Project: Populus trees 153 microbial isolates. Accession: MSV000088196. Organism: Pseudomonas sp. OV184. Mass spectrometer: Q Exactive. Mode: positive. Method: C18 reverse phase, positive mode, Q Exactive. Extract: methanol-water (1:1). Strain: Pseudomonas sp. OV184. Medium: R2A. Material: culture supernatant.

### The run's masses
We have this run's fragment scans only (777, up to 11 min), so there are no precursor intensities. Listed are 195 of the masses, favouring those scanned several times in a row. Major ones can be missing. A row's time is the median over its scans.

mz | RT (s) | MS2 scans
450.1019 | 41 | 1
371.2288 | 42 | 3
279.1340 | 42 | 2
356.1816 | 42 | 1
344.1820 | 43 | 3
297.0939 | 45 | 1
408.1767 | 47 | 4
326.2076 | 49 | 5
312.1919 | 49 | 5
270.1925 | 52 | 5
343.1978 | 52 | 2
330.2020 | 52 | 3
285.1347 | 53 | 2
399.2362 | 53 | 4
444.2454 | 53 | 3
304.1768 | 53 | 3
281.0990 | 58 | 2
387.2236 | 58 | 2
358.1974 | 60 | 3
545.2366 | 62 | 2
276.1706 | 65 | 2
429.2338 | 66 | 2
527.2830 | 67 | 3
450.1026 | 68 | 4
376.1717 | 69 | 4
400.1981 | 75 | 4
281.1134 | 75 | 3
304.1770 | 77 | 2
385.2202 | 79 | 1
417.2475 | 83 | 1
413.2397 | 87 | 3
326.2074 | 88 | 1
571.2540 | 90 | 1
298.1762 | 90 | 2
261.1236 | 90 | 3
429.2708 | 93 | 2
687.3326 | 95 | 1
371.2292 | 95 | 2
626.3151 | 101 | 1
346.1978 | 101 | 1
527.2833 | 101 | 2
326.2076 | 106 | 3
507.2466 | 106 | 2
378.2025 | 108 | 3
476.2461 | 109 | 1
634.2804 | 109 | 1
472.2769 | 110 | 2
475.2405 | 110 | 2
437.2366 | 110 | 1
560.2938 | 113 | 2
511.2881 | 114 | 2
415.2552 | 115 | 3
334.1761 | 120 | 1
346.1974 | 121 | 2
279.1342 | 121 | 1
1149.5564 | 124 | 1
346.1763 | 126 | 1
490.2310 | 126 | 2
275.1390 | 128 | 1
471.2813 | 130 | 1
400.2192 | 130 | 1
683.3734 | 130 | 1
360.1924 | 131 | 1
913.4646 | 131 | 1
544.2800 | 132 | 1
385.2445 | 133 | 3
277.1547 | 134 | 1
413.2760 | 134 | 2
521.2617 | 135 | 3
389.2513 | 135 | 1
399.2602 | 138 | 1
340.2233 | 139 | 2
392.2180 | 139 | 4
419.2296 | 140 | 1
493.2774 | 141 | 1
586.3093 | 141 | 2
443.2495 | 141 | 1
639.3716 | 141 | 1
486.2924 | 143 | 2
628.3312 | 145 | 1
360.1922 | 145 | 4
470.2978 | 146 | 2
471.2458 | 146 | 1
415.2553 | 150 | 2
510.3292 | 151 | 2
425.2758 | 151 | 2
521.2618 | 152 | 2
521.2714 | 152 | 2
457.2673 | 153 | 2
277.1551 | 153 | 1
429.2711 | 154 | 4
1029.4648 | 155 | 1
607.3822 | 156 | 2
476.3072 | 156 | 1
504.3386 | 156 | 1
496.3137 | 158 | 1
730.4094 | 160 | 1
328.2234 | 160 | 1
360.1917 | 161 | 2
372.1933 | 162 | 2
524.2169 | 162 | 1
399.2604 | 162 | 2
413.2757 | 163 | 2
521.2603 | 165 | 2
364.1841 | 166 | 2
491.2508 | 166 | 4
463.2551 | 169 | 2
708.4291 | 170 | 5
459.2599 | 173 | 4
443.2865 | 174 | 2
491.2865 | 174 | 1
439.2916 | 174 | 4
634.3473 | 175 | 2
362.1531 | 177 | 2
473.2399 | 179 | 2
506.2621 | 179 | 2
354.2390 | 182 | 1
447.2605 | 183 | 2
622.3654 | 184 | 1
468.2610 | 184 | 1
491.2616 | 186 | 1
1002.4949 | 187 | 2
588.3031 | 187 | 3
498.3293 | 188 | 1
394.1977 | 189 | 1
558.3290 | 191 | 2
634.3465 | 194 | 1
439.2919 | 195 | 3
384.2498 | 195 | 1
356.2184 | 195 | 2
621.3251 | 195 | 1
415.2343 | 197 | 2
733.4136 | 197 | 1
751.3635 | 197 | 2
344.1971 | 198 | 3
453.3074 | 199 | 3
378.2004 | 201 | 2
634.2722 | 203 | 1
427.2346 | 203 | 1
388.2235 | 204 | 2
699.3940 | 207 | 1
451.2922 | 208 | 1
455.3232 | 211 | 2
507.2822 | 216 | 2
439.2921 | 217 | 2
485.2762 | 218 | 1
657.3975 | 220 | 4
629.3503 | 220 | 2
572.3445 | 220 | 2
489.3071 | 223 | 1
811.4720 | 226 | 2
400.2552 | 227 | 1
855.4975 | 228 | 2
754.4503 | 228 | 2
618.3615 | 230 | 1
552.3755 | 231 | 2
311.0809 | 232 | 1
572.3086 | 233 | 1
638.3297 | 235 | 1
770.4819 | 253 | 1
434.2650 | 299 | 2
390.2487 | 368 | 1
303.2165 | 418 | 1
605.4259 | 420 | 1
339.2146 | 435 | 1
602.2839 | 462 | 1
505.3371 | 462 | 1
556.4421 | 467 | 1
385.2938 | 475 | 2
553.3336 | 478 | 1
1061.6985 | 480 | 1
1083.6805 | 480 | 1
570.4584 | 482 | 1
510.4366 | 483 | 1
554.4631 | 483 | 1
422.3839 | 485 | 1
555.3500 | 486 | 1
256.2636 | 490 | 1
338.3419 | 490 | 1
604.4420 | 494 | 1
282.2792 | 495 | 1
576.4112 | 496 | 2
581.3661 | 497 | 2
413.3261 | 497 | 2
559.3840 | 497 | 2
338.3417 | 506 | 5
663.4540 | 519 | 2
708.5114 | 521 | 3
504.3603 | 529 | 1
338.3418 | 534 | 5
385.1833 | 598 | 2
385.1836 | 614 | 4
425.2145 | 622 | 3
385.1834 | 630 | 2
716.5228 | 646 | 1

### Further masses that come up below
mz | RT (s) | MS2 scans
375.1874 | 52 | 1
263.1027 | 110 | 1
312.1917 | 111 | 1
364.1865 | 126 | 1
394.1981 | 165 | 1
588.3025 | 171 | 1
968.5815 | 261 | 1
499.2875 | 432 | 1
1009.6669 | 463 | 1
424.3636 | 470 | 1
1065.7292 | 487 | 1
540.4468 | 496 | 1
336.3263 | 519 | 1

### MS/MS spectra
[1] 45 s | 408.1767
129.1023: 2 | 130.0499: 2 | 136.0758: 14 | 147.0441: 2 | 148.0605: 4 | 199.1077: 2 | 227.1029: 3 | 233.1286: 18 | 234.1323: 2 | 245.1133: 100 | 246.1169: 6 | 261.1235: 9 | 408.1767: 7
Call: [M+H]+ of C19H25N3O7; probably Tyr-Pro-Glu, NC(Cc1ccc(O)cc1)C(=O)N1CCCC1C(=O)NC(CCC(=O)O)C(=O)O or a near isomer. Confidence 0.77. Likely class: Polypeptides.
Peak formulas, by exact mass: 136.0758 C8H10NO+; 233.1286 C13H17N2O2+; 245.1133 C10H17N2O5+; 261.1235 C14H17N2O3+; 408.1767 C19H26N3O7+ (precursor)

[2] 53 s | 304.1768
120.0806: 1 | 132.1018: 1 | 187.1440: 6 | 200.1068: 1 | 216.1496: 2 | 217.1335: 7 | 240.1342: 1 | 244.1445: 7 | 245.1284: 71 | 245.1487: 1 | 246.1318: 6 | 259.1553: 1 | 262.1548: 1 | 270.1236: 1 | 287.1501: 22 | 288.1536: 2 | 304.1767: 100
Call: Tentatively N=C(N)NCCCC1NC(=O)C(Cc2ccccc2)NC1=O or a related isomer (C15H21N5O2, [M+H]+). Confidence 0.66. Likely class: Carboxylic acids and derivatives.
Peak formulas, by exact mass: 187.1440 C9H19N2O2+; 217.1335 C13H17N2O+ (loss of C2H5N3O); 244.1445 C14H18N3O+ (loss of CH4N2O); 245.1284 C14H17N2O2+ (loss of CH5N3); 287.1501 C15H19N4O2+ (loss of NH3); 304.1767 C15H22N5O2+ (precursor)

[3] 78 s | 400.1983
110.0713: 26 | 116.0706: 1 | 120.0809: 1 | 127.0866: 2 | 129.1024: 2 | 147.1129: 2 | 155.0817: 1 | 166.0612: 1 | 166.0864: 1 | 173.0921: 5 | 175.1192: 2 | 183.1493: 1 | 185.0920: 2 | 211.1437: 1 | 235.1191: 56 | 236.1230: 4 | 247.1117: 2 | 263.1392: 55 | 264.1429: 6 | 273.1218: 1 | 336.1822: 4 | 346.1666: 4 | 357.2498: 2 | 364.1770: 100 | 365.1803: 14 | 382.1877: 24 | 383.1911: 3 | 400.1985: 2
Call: Tentatively NC(Cc1cnc[nH]1)C(=O)N1CCCC1C(=O)NC(Cc1ccccc1)C(=O)O or a related isomer (C20H25N5O4, [M+H]+). Confidence 0.63. Likely class: Polypeptides.
Peak formulas, by exact mass: 110.0713 C5H8N3+; 173.0921 C7H13N2O3+; 235.1191 C11H15N4O2+; 263.1392 C14H19N2O3+; 336.1822 C19H22N5O+ (loss of CH2O2 + H2O); 346.1666 C20H20N5O+ (loss of 3 H2O); 364.1770 C20H22N5O2+ (loss of 2 H2O); 382.1877 C20H24N5O3+ (loss of H2O); 400.1985 C20H26N5O4+ (precursor)

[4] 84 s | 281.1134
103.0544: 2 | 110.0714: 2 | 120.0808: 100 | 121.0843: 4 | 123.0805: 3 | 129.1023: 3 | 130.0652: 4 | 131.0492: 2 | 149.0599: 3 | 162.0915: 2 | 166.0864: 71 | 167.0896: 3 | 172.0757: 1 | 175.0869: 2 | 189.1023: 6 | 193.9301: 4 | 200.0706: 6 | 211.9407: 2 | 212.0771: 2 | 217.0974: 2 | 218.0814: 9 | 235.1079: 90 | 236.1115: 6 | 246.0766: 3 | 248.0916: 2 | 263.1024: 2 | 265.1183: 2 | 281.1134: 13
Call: Tentative: Asp-Phe (C13H16N2O5, [M+H]+), NC(CC(=O)O)C(O)=NC(Cc1ccccc1)C(=O)O, or a close isomer. Compound class: Organic acids and derivatives / Carboxylic acids and derivatives.
Peak formulas, by exact mass: 103.0544 C8H7+; 130.0652 C9H8N+; 131.0492 C9H7O+; 149.0599 C9H9O2+; 166.0864 C9H12NO2+; 172.0757 C11H10NO+; 175.0869 C10H11N2O+; 200.0706 C12H10NO2+; 217.0974 C12H13N2O2+ (loss of CH2O2 + H2O); 235.1079 C12H15N2O3+ (loss of CH2O2); 246.0766 C13H12NO4+ (loss of H2O + NH3); 281.1134 C13H17N2O5+ (precursor)

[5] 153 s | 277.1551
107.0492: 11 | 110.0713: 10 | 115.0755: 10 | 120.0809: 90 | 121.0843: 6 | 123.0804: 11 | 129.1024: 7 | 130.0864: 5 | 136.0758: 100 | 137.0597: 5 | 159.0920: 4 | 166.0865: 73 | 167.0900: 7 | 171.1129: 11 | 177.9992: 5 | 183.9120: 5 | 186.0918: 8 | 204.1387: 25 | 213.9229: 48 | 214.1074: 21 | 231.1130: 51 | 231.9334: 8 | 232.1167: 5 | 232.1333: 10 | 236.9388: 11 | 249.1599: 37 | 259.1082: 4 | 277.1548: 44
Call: [M+H]+ of C15H20N2O3; probably Cyclo(Tyr-Leu), CC(C)CC1NC(=O)C(Cc2ccc(O)cc2)NC1=O or a near isomer. Confidence 0.73. Likely class: Carboxylic acids and derivatives. A better scan would help confirm this.
Peak formulas, by exact mass: 107.0492 C7H7O+; 115.0755 C6H11O2+; 123.0804 C8H11O+; 130.0864 C6H12NO2+; 136.0758 C8H10NO+; 137.0597 C8H9O2+; 159.0920 C10H11N2+; 166.0865 C9H12NO2+; 171.1129 C8H15N2O2+; 186.0918 C12H12NO+ (loss of C3H9NO2); 204.1387 C13H18NO+ (loss of C2H3NO2); 231.1130 C13H15N2O2+ (loss of C2H6O); 232.1333 C14H18NO2+ (loss of CH3NO); 249.1599 C14H21N2O2+ (loss of CO); 277.1548 C15H21N2O3+ (precursor)
Possible structures for C15H20N2O3 [M+H]+ (probability): Cyclo(Tyr-Leu), CC(C)CC1NC(=O)C(Cc2ccc(O)cc2)NC1=O: 0.47; CCC(C)C1NC(=O)C(Cc2ccc(O)cc2)NC1=O: 0.14; something else: 0.39

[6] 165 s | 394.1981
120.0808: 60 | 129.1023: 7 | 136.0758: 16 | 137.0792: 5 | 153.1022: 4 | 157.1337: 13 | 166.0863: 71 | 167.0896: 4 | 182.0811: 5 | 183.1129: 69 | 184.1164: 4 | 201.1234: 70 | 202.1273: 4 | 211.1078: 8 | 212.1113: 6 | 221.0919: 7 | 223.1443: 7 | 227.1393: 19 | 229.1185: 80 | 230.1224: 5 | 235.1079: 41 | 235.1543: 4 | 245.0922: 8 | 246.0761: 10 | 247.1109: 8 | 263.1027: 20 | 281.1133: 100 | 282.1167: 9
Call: Tentatively Leu-Asp-Phe, CC(C)CC(N)C(=O)NC(CC(=O)O)C(=O)NC(Cc1ccccc1)C(=O)O or a related isomer (C19H27N3O6, [M+H]+). Confidence 0.51.
Peak formulas, by exact mass: 136.0758 C8H10NO+; 153.1022 C8H13N2O+; 157.1337 C8H17N2O+; 166.0863 C9H12NO2+; 182.0811 C9H12NO3+; 183.1129 C9H15N2O2+; 201.1234 C9H17N2O3+; 211.1078 C10H15N2O3+; 221.0919 C11H13N2O3+; 223.1443 C12H19N2O2+; 227.1393 C11H19N2O3+; 229.1185 C10H17N2O4+; 235.1079 C12H15N2O3+; 235.1543 C11H23O5+; 245.0922 C13H13N2O3+; 246.0761 C13H12NO4+; 263.1027 C13H15N2O4+; 281.1133 C13H17N2O5+

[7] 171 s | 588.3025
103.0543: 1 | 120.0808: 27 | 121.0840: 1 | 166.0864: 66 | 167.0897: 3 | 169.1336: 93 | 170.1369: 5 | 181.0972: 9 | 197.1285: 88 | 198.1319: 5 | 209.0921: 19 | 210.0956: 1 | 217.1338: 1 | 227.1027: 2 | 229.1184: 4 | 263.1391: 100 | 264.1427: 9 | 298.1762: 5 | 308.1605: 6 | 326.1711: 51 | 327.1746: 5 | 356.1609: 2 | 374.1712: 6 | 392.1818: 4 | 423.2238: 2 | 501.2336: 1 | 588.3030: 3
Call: [M+H]+ of C29H41N5O8; probably CC(C)C(NC(=O)C1CCCN1)C(=O)NC(CCC(=O)O)C(=O)N1CCCC1C(=O)NC(Cc1ccccc1)C(=O)O or a near isomer. Confidence 0.80. Likely class: Polypeptides.
Peak formulas, by exact mass: 166.0864 C9H12NO2+; 169.1336 C9H17N2O+; 181.0972 C9H13N2O2+; 197.1285 C10H17N2O2+; 209.0921 C10H13N2O3+; 263.1391 C14H19N2O3+; 298.1762 C14H24N3O4+; 308.1605 C15H22N3O4+; 326.1711 C15H24N3O5+; 374.1712 C19H24N3O5+; 588.3030 C29H42N5O8+ (precursor)

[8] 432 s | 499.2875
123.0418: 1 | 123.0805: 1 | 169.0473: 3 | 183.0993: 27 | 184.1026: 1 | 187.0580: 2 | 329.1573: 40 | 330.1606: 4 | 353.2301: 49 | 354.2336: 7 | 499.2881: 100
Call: Tentatively CCCCCCCC(CC(=O)O)OC(=O)CC(CCCCC)OC1OC(C)C(O)C(O)C1O or a related isomer (C24H44O9, [M+Na]+). Confidence 0.52. Likely class: Fatty Acyls.
Peak formulas, by exact mass: 169.0473 C6H10NaO4+; 183.0993 C8H16NaO3+; 187.0580 C6H12NaO5+; 329.1573 C14H26NaO7+; 353.2301 C18H34NaO5+; 499.2881 C24H44NaO9+ (precursor)
Possible structures for C24H44O9 [M+Na]+ (probability): CCCCCCCC(CC(=O)O)OC(=O)CC(CCCCC)OC1OC(C)C(O)C(O)C1O: 0.14; CCCCCCCC(CC(=O)OC(CCCCC)CC(=O)O)OC1OC(C)C(O)C(O)C1O (in silico): 0.05; something else: 0.81

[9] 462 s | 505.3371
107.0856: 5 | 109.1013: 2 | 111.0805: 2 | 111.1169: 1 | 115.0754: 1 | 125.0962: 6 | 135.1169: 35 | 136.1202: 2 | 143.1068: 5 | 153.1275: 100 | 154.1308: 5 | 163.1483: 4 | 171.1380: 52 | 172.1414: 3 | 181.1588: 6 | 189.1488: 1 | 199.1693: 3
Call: Putatively Rha-C10-C10 (C26H48O9, [M+H]+): CCCCCCCC(CC(=O)O)OC(=O)CC(CCCCCCC)OC1OC(C)C(O)C(O)C1O Stereochemistry is not determined. Compound class: Lipids and lipid-like molecules > Fatty Acyls.
Peak formulas, by exact mass: 107.0856 C8H11+; 109.1013 C8H13+; 111.0805 C7H11O+; 111.1169 C8H15+; 115.0754 C6H11O2+; 125.0962 C8H13O+; 135.1169 C10H15+; 153.1275 C10H17O+; 171.1380 C10H19O2+; 189.1488 C10H21O3+; 199.1693 C12H23O2+

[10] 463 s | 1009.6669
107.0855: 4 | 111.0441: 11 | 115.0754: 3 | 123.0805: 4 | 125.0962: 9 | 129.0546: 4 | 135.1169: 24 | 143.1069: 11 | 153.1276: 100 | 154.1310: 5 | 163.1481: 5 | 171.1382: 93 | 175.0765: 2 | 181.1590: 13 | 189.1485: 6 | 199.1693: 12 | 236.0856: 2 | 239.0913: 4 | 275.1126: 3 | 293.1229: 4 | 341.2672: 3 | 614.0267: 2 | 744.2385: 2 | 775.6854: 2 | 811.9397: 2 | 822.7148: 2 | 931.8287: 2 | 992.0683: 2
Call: Comes out with scan 9, and together they fit one molecule, C26H48O9, as [M+H]+ there and [2M+H]+ here. [2M+H]+ of C26H48O9; probably Rha-C10-C10, CCCCCCCC(CC(=O)O)OC(=O)CC(CCCCCCC)OC1OC(C)C(O)C(O)C1O or a near isomer. Confidence 0.71. Likely class: Fatty Acyls. Another ion of the same compound would help confirm this.
Peak formulas, by exact mass: 111.0441 C6H7O2+; 125.0962 C8H13O+; 129.0546 C6H9O3+; 135.1169 C10H15+; 143.1069 C8H15O2+; 153.1276 C10H17O+; 163.1481 C12H19+; 171.1382 C10H19O2+; 181.1590 C12H21O+; 189.1485 C10H21O3+; 199.1693 C12H23O2+; 293.1229 C12H21O8+

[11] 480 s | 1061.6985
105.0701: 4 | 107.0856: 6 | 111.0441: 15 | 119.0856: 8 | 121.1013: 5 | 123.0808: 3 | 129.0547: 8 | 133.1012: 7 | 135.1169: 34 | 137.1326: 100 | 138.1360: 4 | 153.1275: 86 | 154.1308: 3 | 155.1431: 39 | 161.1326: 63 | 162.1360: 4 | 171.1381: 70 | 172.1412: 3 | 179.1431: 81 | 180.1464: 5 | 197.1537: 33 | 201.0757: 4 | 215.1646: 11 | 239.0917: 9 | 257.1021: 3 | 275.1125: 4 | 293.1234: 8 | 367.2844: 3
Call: Tentatively CCCCC=CCC(CC(=O)OC(CCCCCCCCC)CC(=O)O)OC1OC(C)C(O)C(O)C1O or a related isomer (C28H50O9, [2M+H]+). Confidence 0.52. Likely class: Fatty Acyls. Another ion of the same compound would help confirm this.
Peak formulas, by exact mass: 105.0701 C8H9+; 107.0856 C8H11+; 111.0441 C6H7O2+; 119.0856 C9H11+; 121.1013 C9H13+; 129.0547 C6H9O3+; 133.1012 C10H13+; 135.1169 C10H15+; 137.1326 C10H17+; 153.1275 C10H17O+; 155.1431 C10H19O+; 161.1326 C12H17+; 171.1381 C10H19O2+; 179.1431 C12H19O+; 197.1537 C12H21O2+; 215.1646 C12H23O3+; 239.0917 C12H15O5+; 275.1125 C12H19O7+; 293.1234 C12H21O8+

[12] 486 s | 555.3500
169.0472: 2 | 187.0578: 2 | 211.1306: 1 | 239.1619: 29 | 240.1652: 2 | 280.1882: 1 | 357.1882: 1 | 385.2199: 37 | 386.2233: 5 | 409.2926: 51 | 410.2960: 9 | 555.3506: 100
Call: Tentatively CCCCCCCCCC(CC(=O)OC(CCCCCCC)CC(=O)O)OC1OC(C)C(O)C(O)C1O or a related isomer (C28H52O9, [M+Na]+). Confidence 0.52. Likely class: Fatty Acyls.
Peak formulas, by exact mass: 169.0472 C6H10NaO4+; 239.1619 C12H24NaO3+; 385.2199 C18H34NaO7+; 409.2926 C22H42NaO5+; 555.3506 C28H52NaO9+ (precursor)
Possible structures for C28H52O9 [M+Na]+ (probability): CCCCCCCCCC(CC(=O)OC(CCCCCCC)CC(=O)O)OC1OC(C)C(O)C(O)C1O: 0.34; CCCCCCCCCC(CC(=O)O)OC(=O)CC(CCCCCCC)OC1OC(C)C(O)C(O)C1O: 0.08; something else: 0.58

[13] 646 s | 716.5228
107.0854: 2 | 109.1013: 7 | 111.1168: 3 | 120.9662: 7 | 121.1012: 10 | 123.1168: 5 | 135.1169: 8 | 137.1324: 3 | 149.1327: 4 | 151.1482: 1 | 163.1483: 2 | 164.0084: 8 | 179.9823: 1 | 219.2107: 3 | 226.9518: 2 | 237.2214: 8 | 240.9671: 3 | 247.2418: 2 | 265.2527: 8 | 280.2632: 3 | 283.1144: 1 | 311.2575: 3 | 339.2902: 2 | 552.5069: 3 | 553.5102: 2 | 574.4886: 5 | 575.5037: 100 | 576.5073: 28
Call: [M+H]+ of PE 34:2, C39H74NO8P (rule-based lipid annotation).
Peak formulas, by exact mass: 109.1013 C8H13+; 121.1012 C9H13+; 123.1168 C9H15+; 135.1169 C10H15+; 149.1327 C11H17+; 237.2214 C16H29O+; 265.2527 C18H33O+; 575.5037 C37H67O4+

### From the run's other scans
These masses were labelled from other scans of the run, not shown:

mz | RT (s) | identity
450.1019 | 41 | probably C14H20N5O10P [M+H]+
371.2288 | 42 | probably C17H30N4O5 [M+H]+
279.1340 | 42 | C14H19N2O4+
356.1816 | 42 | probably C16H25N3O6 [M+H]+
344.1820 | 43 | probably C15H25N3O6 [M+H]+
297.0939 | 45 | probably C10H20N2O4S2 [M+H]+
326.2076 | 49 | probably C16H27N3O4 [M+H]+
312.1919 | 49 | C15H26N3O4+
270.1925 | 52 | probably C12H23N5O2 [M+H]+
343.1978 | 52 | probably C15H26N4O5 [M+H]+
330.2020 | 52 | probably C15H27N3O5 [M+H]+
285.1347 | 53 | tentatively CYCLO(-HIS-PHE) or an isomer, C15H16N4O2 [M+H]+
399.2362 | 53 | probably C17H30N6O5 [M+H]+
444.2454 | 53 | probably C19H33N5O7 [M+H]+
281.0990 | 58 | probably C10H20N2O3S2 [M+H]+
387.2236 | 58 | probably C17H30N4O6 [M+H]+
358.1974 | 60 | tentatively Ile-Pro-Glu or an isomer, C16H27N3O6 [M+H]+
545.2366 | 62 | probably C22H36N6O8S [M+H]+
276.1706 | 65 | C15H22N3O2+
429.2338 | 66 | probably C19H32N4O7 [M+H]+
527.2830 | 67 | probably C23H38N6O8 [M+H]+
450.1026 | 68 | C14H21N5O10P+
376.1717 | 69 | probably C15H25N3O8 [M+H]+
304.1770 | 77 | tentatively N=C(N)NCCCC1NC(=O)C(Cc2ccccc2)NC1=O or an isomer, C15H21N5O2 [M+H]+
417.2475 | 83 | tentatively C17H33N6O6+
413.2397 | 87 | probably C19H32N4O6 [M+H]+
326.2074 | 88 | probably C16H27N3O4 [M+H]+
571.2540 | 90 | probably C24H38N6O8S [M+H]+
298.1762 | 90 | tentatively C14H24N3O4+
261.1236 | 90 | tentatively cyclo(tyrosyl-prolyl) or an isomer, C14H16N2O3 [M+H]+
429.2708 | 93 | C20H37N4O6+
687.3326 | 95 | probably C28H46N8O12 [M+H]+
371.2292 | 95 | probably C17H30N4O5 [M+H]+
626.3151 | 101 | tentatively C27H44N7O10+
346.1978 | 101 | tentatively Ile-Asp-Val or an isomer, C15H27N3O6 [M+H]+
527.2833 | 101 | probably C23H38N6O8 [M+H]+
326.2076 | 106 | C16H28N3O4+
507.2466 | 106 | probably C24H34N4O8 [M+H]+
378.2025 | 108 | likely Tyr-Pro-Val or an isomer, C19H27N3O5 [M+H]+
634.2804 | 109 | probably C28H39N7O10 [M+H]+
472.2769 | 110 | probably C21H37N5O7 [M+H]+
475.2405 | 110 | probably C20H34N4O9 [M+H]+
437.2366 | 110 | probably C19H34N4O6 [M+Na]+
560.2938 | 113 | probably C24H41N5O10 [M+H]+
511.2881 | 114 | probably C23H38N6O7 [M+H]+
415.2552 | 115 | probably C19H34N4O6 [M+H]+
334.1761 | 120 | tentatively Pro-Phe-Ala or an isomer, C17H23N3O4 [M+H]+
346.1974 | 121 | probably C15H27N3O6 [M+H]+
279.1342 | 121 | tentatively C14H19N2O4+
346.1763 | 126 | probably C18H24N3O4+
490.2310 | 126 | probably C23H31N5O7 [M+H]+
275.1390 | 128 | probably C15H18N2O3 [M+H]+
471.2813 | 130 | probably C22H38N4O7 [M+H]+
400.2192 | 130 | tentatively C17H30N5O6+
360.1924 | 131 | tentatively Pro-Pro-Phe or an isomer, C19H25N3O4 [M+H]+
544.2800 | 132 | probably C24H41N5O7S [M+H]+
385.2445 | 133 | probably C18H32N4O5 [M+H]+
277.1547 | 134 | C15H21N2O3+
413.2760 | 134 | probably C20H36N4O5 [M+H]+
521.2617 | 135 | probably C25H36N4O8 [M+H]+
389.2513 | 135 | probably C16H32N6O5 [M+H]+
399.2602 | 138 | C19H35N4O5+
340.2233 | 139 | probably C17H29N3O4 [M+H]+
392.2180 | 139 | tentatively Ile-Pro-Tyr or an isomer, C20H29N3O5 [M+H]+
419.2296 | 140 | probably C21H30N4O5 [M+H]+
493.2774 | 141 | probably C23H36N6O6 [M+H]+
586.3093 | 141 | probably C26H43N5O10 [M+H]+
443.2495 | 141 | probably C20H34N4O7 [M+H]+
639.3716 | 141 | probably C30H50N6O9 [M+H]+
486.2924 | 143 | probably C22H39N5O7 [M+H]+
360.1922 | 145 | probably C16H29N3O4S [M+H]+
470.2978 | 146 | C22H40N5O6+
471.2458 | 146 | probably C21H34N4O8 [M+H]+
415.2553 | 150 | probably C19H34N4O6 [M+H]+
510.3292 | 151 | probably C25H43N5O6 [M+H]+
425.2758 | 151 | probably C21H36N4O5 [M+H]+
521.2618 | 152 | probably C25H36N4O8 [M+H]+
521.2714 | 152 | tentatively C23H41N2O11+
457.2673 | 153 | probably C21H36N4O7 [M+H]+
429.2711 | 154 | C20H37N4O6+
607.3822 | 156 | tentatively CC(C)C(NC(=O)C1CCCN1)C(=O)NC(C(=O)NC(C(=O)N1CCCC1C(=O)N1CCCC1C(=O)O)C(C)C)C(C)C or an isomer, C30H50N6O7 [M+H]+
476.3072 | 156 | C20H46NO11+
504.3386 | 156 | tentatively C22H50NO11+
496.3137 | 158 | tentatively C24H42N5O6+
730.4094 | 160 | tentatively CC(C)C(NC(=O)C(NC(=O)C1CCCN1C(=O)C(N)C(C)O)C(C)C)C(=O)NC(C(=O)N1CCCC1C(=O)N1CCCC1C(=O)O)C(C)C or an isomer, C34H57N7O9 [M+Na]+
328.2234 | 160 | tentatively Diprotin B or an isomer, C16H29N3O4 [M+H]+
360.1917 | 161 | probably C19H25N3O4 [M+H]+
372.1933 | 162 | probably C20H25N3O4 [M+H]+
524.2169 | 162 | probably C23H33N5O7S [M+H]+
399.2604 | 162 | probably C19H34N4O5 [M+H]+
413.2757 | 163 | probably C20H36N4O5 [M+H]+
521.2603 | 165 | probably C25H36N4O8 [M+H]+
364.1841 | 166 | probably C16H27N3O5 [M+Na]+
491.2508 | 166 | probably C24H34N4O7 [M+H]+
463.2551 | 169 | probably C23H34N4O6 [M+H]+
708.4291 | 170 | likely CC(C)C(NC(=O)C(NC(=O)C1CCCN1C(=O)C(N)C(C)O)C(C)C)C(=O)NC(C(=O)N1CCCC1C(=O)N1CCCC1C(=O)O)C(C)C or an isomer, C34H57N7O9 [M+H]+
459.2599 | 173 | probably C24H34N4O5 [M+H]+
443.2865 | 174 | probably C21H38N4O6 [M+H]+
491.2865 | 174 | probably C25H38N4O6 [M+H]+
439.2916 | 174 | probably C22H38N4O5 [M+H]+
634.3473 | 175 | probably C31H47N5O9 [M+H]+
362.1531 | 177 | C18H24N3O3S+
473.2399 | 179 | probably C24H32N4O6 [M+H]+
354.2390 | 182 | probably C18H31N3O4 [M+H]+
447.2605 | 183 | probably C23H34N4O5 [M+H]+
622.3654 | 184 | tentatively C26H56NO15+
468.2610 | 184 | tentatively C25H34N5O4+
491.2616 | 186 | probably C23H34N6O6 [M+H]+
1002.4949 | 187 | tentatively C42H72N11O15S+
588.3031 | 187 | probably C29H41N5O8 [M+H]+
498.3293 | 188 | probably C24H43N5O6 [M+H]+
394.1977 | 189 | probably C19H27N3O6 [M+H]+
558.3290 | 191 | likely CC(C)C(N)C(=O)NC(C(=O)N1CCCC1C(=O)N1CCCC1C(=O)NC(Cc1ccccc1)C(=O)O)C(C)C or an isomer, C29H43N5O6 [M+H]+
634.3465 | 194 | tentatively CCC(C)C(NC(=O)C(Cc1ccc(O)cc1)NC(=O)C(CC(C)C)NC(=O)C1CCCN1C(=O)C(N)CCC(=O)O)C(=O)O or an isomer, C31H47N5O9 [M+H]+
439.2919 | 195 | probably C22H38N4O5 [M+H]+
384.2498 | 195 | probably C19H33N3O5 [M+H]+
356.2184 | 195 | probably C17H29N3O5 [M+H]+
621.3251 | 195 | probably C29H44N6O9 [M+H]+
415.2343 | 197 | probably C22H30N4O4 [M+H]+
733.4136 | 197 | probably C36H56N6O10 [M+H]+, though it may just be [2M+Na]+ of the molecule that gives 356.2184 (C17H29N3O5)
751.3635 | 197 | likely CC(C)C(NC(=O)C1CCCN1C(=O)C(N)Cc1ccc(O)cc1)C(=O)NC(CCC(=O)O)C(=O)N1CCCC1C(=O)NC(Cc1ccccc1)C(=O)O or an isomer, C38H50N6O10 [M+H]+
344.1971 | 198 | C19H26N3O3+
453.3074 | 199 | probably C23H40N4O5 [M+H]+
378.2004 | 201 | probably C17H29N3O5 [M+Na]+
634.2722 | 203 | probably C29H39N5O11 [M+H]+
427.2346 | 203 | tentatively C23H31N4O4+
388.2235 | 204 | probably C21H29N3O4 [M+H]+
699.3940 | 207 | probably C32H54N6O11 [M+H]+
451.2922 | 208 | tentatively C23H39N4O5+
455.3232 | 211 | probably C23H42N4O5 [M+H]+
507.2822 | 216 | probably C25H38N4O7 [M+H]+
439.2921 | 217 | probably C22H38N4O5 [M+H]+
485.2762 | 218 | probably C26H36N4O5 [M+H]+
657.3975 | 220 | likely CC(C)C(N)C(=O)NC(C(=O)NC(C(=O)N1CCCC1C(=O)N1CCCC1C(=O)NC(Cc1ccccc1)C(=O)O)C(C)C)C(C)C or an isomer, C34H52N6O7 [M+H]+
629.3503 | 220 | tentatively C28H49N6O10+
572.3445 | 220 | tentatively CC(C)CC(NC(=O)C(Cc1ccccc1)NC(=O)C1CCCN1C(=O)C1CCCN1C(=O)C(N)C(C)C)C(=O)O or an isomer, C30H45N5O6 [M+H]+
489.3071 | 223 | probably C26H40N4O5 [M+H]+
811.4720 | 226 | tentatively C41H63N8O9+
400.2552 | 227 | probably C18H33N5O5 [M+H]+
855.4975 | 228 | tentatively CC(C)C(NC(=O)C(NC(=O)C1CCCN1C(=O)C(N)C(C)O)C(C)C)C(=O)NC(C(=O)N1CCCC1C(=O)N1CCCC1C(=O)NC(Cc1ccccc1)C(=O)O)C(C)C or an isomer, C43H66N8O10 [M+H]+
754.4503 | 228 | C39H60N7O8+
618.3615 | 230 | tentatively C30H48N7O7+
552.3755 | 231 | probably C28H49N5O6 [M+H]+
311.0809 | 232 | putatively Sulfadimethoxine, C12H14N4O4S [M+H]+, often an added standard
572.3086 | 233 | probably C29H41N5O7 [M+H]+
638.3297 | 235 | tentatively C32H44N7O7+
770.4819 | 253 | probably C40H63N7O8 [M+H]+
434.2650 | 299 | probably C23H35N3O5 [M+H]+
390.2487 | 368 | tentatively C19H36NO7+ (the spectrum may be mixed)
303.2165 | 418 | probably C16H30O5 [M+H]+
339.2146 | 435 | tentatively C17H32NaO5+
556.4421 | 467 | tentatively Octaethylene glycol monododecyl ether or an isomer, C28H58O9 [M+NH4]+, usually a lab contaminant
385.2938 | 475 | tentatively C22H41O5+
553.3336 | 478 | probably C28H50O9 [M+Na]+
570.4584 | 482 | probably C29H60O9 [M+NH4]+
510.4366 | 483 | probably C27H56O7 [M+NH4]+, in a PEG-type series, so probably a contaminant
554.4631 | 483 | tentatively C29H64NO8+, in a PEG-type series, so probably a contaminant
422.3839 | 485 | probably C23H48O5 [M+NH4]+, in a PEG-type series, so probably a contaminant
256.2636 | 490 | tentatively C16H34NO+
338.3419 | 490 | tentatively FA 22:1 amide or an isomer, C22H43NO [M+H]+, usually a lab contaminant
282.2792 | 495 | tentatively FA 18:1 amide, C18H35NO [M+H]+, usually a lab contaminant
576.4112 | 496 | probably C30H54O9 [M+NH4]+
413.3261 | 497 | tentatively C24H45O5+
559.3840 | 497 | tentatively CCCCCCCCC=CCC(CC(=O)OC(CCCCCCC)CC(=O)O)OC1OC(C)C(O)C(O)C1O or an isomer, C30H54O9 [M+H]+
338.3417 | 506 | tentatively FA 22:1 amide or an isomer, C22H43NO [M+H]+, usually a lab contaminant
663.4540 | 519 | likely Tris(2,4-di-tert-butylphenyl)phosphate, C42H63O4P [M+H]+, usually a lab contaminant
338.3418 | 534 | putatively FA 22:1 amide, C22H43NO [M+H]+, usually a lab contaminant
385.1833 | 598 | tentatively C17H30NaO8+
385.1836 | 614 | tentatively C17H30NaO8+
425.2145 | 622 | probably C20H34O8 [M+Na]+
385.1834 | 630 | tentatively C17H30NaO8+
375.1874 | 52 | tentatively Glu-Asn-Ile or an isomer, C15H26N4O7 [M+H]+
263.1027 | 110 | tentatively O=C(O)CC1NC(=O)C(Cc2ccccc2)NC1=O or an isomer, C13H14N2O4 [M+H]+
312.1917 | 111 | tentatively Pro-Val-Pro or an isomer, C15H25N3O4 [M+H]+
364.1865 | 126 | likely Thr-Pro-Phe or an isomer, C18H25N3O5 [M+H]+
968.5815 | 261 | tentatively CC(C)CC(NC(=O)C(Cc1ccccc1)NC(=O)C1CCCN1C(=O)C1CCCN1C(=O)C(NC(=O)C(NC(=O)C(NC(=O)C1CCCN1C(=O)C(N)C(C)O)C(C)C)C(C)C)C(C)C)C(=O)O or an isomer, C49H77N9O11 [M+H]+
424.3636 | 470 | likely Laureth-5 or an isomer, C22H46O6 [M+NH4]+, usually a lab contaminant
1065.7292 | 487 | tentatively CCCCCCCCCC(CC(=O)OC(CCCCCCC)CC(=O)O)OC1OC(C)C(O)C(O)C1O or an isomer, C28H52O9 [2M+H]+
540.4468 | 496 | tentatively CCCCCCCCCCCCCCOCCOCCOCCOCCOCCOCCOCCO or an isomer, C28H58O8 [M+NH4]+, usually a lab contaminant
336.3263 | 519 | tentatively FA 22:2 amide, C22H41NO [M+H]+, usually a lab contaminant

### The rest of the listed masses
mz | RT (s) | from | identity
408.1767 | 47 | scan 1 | likely Tyr-Pro-Glu or an isomer, C19H25N3O7 [M+H]+
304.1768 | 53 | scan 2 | tentatively N=C(N)NCCCC1NC(=O)C(Cc2ccccc2)NC1=O or an isomer, C15H21N5O2 [M+H]+
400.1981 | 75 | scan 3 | tentatively NC(Cc1cnc[nH]1)C(=O)N1CCCC1C(=O)NC(Cc1ccccc1)C(=O)O or an isomer, C20H25N5O4 [M+H]+
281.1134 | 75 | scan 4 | tentatively Asp-Phe or an isomer, C13H16N2O5 [M+H]+
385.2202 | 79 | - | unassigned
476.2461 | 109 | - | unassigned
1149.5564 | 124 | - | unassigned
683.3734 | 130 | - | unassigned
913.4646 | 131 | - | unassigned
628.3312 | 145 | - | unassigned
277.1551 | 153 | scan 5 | likely Cyclo(Tyr-Leu) or an isomer, C15H20N2O3 [M+H]+
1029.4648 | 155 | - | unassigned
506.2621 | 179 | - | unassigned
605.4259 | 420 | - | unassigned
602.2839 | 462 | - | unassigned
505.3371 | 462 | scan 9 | putatively Rha-C10-C10 or an isomer, C26H48O9 [M+H]+
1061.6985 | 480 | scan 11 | tentatively CCCCC=CCC(CC(=O)OC(CCCCCCCCC)CC(=O)O)OC1OC(C)C(O)C(O)C1O or an isomer, C28H50O9 [2M+H]+
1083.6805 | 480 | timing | probably [2M+Na]+ of the molecule that gives 1061.6985 (C28H50O9)
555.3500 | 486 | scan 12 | tentatively CCCCCCCCCC(CC(=O)OC(CCCCCCC)CC(=O)O)OC1OC(C)C(O)C(O)C1O or an isomer, C28H52O9 [M+Na]+
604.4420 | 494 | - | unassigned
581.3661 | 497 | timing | probably [M+Na]+ of the molecule that gives 559.3840 (C30H54O9)
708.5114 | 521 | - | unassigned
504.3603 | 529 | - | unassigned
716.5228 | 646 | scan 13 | PE 34:2, C39H74NO8P [M+H]+
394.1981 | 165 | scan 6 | tentatively Leu-Asp-Phe or an isomer, C19H27N3O6 [M+H]+
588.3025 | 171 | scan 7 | likely CC(C)C(NC(=O)C1CCCN1)C(=O)NC(CCC(=O)O)C(=O)N1CCCC1C(=O)NC(Cc1ccccc1)C(=O)O or an isomer, C29H41N5O8 [M+H]+
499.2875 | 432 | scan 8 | tentatively CCCCCCCC(CC(=O)O)OC(=O)CC(CCCCC)OC1OC(C)C(O)C(O)C1O or an isomer, C24H44O9 [M+Na]+
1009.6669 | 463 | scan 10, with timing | probably [2M+H]+ of the molecule that gives 505.3371 (putatively Rha-C10-C10 or an isomer)

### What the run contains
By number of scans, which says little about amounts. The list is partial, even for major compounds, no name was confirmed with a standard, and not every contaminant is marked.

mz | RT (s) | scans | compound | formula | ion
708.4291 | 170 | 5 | likely CC(C)C(NC(=O)C(NC(=O)C1CCCN1C(=O)C(N)C(C)O)C(C)C)C(=O)NC(C(=O)N1CCCC1C(=O)N1CCCC1C(=O)O)C(C)C or an isomer | C34H57N7O9 | [M+H]+
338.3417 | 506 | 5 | tentatively FA 22:1 amide or an isomer, usually a lab contaminant | C22H43NO | [M+H]+
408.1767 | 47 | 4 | likely Tyr-Pro-Glu or an isomer | C19H25N3O7 | [M+H]+
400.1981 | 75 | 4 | tentatively NC(Cc1cnc[nH]1)C(=O)N1CCCC1C(=O)NC(Cc1ccccc1)C(=O)O or an isomer | C20H25N5O4 | [M+H]+
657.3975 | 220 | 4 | likely CC(C)C(N)C(=O)NC(C(=O)NC(C(=O)N1CCCC1C(=O)N1CCCC1C(=O)NC(Cc1ccccc1)C(=O)O)C(C)C)C(C)C or an isomer | C34H52N6O7 | [M+H]+
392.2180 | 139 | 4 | tentatively Ile-Pro-Tyr or an isomer | C20H29N3O5 | [M+H]+
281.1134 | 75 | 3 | tentatively Asp-Phe or an isomer | C13H16N2O5 | [M+H]+
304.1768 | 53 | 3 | tentatively N=C(N)NCCCC1NC(=O)C(Cc2ccccc2)NC1=O or an isomer | C15H21N5O2 | [M+H]+
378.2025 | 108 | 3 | likely Tyr-Pro-Val or an isomer | C19H27N3O5 | [M+H]+
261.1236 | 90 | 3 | tentatively cyclo(tyrosyl-prolyl) or an isomer | C14H16N2O3 | [M+H]+
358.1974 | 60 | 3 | tentatively Ile-Pro-Glu or an isomer | C16H27N3O6 | [M+H]+
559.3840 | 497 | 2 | tentatively CCCCCCCCC=CCC(CC(=O)OC(CCCCCCC)CC(=O)O)OC1OC(C)C(O)C(O)C1O or an isomer | C30H54O9 | [M+H]+
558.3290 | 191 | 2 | likely CC(C)C(N)C(=O)NC(C(=O)N1CCCC1C(=O)N1CCCC1C(=O)NC(Cc1ccccc1)C(=O)O)C(C)C or an isomer | C29H43N5O6 | [M+H]+
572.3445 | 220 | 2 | tentatively CC(C)CC(NC(=O)C(Cc1ccccc1)NC(=O)C1CCCN1C(=O)C1CCCN1C(=O)C(N)C(C)C)C(=O)O or an isomer | C30H45N5O6 | [M+H]+
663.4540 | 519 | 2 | likely Tris(2,4-di-tert-butylphenyl)phosphate, usually a lab contaminant | C42H63O4P | [M+H]+
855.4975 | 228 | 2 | tentatively CC(C)C(NC(=O)C(NC(=O)C1CCCN1C(=O)C(N)C(C)O)C(C)C)C(=O)NC(C(=O)N1CCCC1C(=O)N1CCCC1C(=O)NC(Cc1ccccc1)C(=O)O)C(C)C or an isomer | C43H66N8O10 | [M+H]+
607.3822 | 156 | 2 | tentatively CC(C)C(NC(=O)C1CCCN1)C(=O)NC(C(=O)NC(C(=O)N1CCCC1C(=O)N1CCCC1C(=O)O)C(C)C)C(C)C or an isomer | C30H50N6O7 | [M+H]+
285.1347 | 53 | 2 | tentatively CYCLO(-HIS-PHE) or an isomer | C15H16N4O2 | [M+H]+
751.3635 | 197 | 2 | likely CC(C)C(NC(=O)C1CCCN1C(=O)C(N)Cc1ccc(O)cc1)C(=O)NC(CCC(=O)O)C(=O)N1CCCC1C(=O)NC(Cc1ccccc1)C(=O)O or an isomer | C38H50N6O10 | [M+H]+
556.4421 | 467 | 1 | tentatively Octaethylene glycol monododecyl ether or an isomer, usually a lab contaminant | C28H58O9 | [M+NH4]+
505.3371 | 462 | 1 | putatively Rha-C10-C10 or an isomer | C26H48O9 | [M+H]+
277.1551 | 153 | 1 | likely Cyclo(Tyr-Leu) or an isomer | C15H20N2O3 | [M+H]+
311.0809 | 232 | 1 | putatively Sulfadimethoxine, often an added standard | C12H14N4O4S | [M+H]+
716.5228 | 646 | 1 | PE 34:2 | C39H74NO8P | [M+H]+
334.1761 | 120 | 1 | tentatively Pro-Phe-Ala or an isomer | C17H23N3O4 | [M+H]+
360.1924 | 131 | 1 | tentatively Pro-Pro-Phe or an isomer | C19H25N3O4 | [M+H]+
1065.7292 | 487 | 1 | tentatively CCCCCCCCCC(CC(=O)OC(CCCCCCC)CC(=O)O)OC1OC(C)C(O)C(O)C1O or an isomer | C28H52O9 | [2M+H]+
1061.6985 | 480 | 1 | tentatively CCCCC=CCC(CC(=O)OC(CCCCCCCCC)CC(=O)O)OC1OC(C)C(O)C(O)C1O or an isomer | C28H50O9 | [2M+H]+
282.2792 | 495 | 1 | tentatively FA 18:1 amide, usually a lab contaminant | C18H35NO | [M+H]+
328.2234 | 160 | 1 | tentatively Diprotin B or an isomer | C16H29N3O4 | [M+H]+
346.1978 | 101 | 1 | tentatively Ile-Asp-Val or an isomer | C15H27N3O6 | [M+H]+
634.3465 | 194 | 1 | tentatively CCC(C)C(NC(=O)C(Cc1ccc(O)cc1)NC(=O)C(CC(C)C)NC(=O)C1CCCN1C(=O)C(N)CCC(=O)O)C(=O)O or an isomer | C31H47N5O9 | [M+H]+
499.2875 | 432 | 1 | tentatively CCCCCCCC(CC(=O)O)OC(=O)CC(CCCCC)OC1OC(C)C(O)C(O)C1O or an isomer | C24H44O9 | [M+Na]+
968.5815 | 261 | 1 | tentatively CC(C)CC(NC(=O)C(Cc1ccccc1)NC(=O)C1CCCN1C(=O)C1CCCN1C(=O)C(NC(=O)C(NC(=O)C(NC(=O)C1CCCN1C(=O)C(N)C(C)O)C(C)C)C(C)C)C(C)C)C(=O)O or an isomer | C49H77N9O11 | [M+H]+
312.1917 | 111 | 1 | tentatively Pro-Val-Pro or an isomer | C15H25N3O4 | [M+H]+
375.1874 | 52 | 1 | tentatively Glu-Asn-Ile or an isomer | C15H26N4O7 | [M+H]+
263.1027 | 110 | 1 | tentatively O=C(O)CC1NC(=O)C(Cc2ccccc2)NC1=O or an isomer | C13H14N2O4 | [M+H]+
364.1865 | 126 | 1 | likely Thr-Pro-Phe or an isomer | C18H25N3O5 | [M+H]+
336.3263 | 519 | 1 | tentatively FA 22:2 amide, usually a lab contaminant | C22H41NO | [M+H]+
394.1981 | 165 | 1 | tentatively Leu-Asp-Phe or an isomer | C19H27N3O6 | [M+H]+
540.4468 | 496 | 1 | tentatively CCCCCCCCCCCCCCOCCOCCOCCOCCOCCOCCOCCO or an isomer, usually a lab contaminant | C28H58O8 | [M+NH4]+
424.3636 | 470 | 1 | likely Laureth-5 or an isomer, usually a lab contaminant | C22H46O6 | [M+NH4]+
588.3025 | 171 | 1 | likely CC(C)C(NC(=O)C1CCCN1)C(=O)NC(CCC(=O)O)C(=O)N1CCCC1C(=O)NC(Cc1ccccc1)C(=O)O or an isomer | C29H41N5O8 | [M+H]+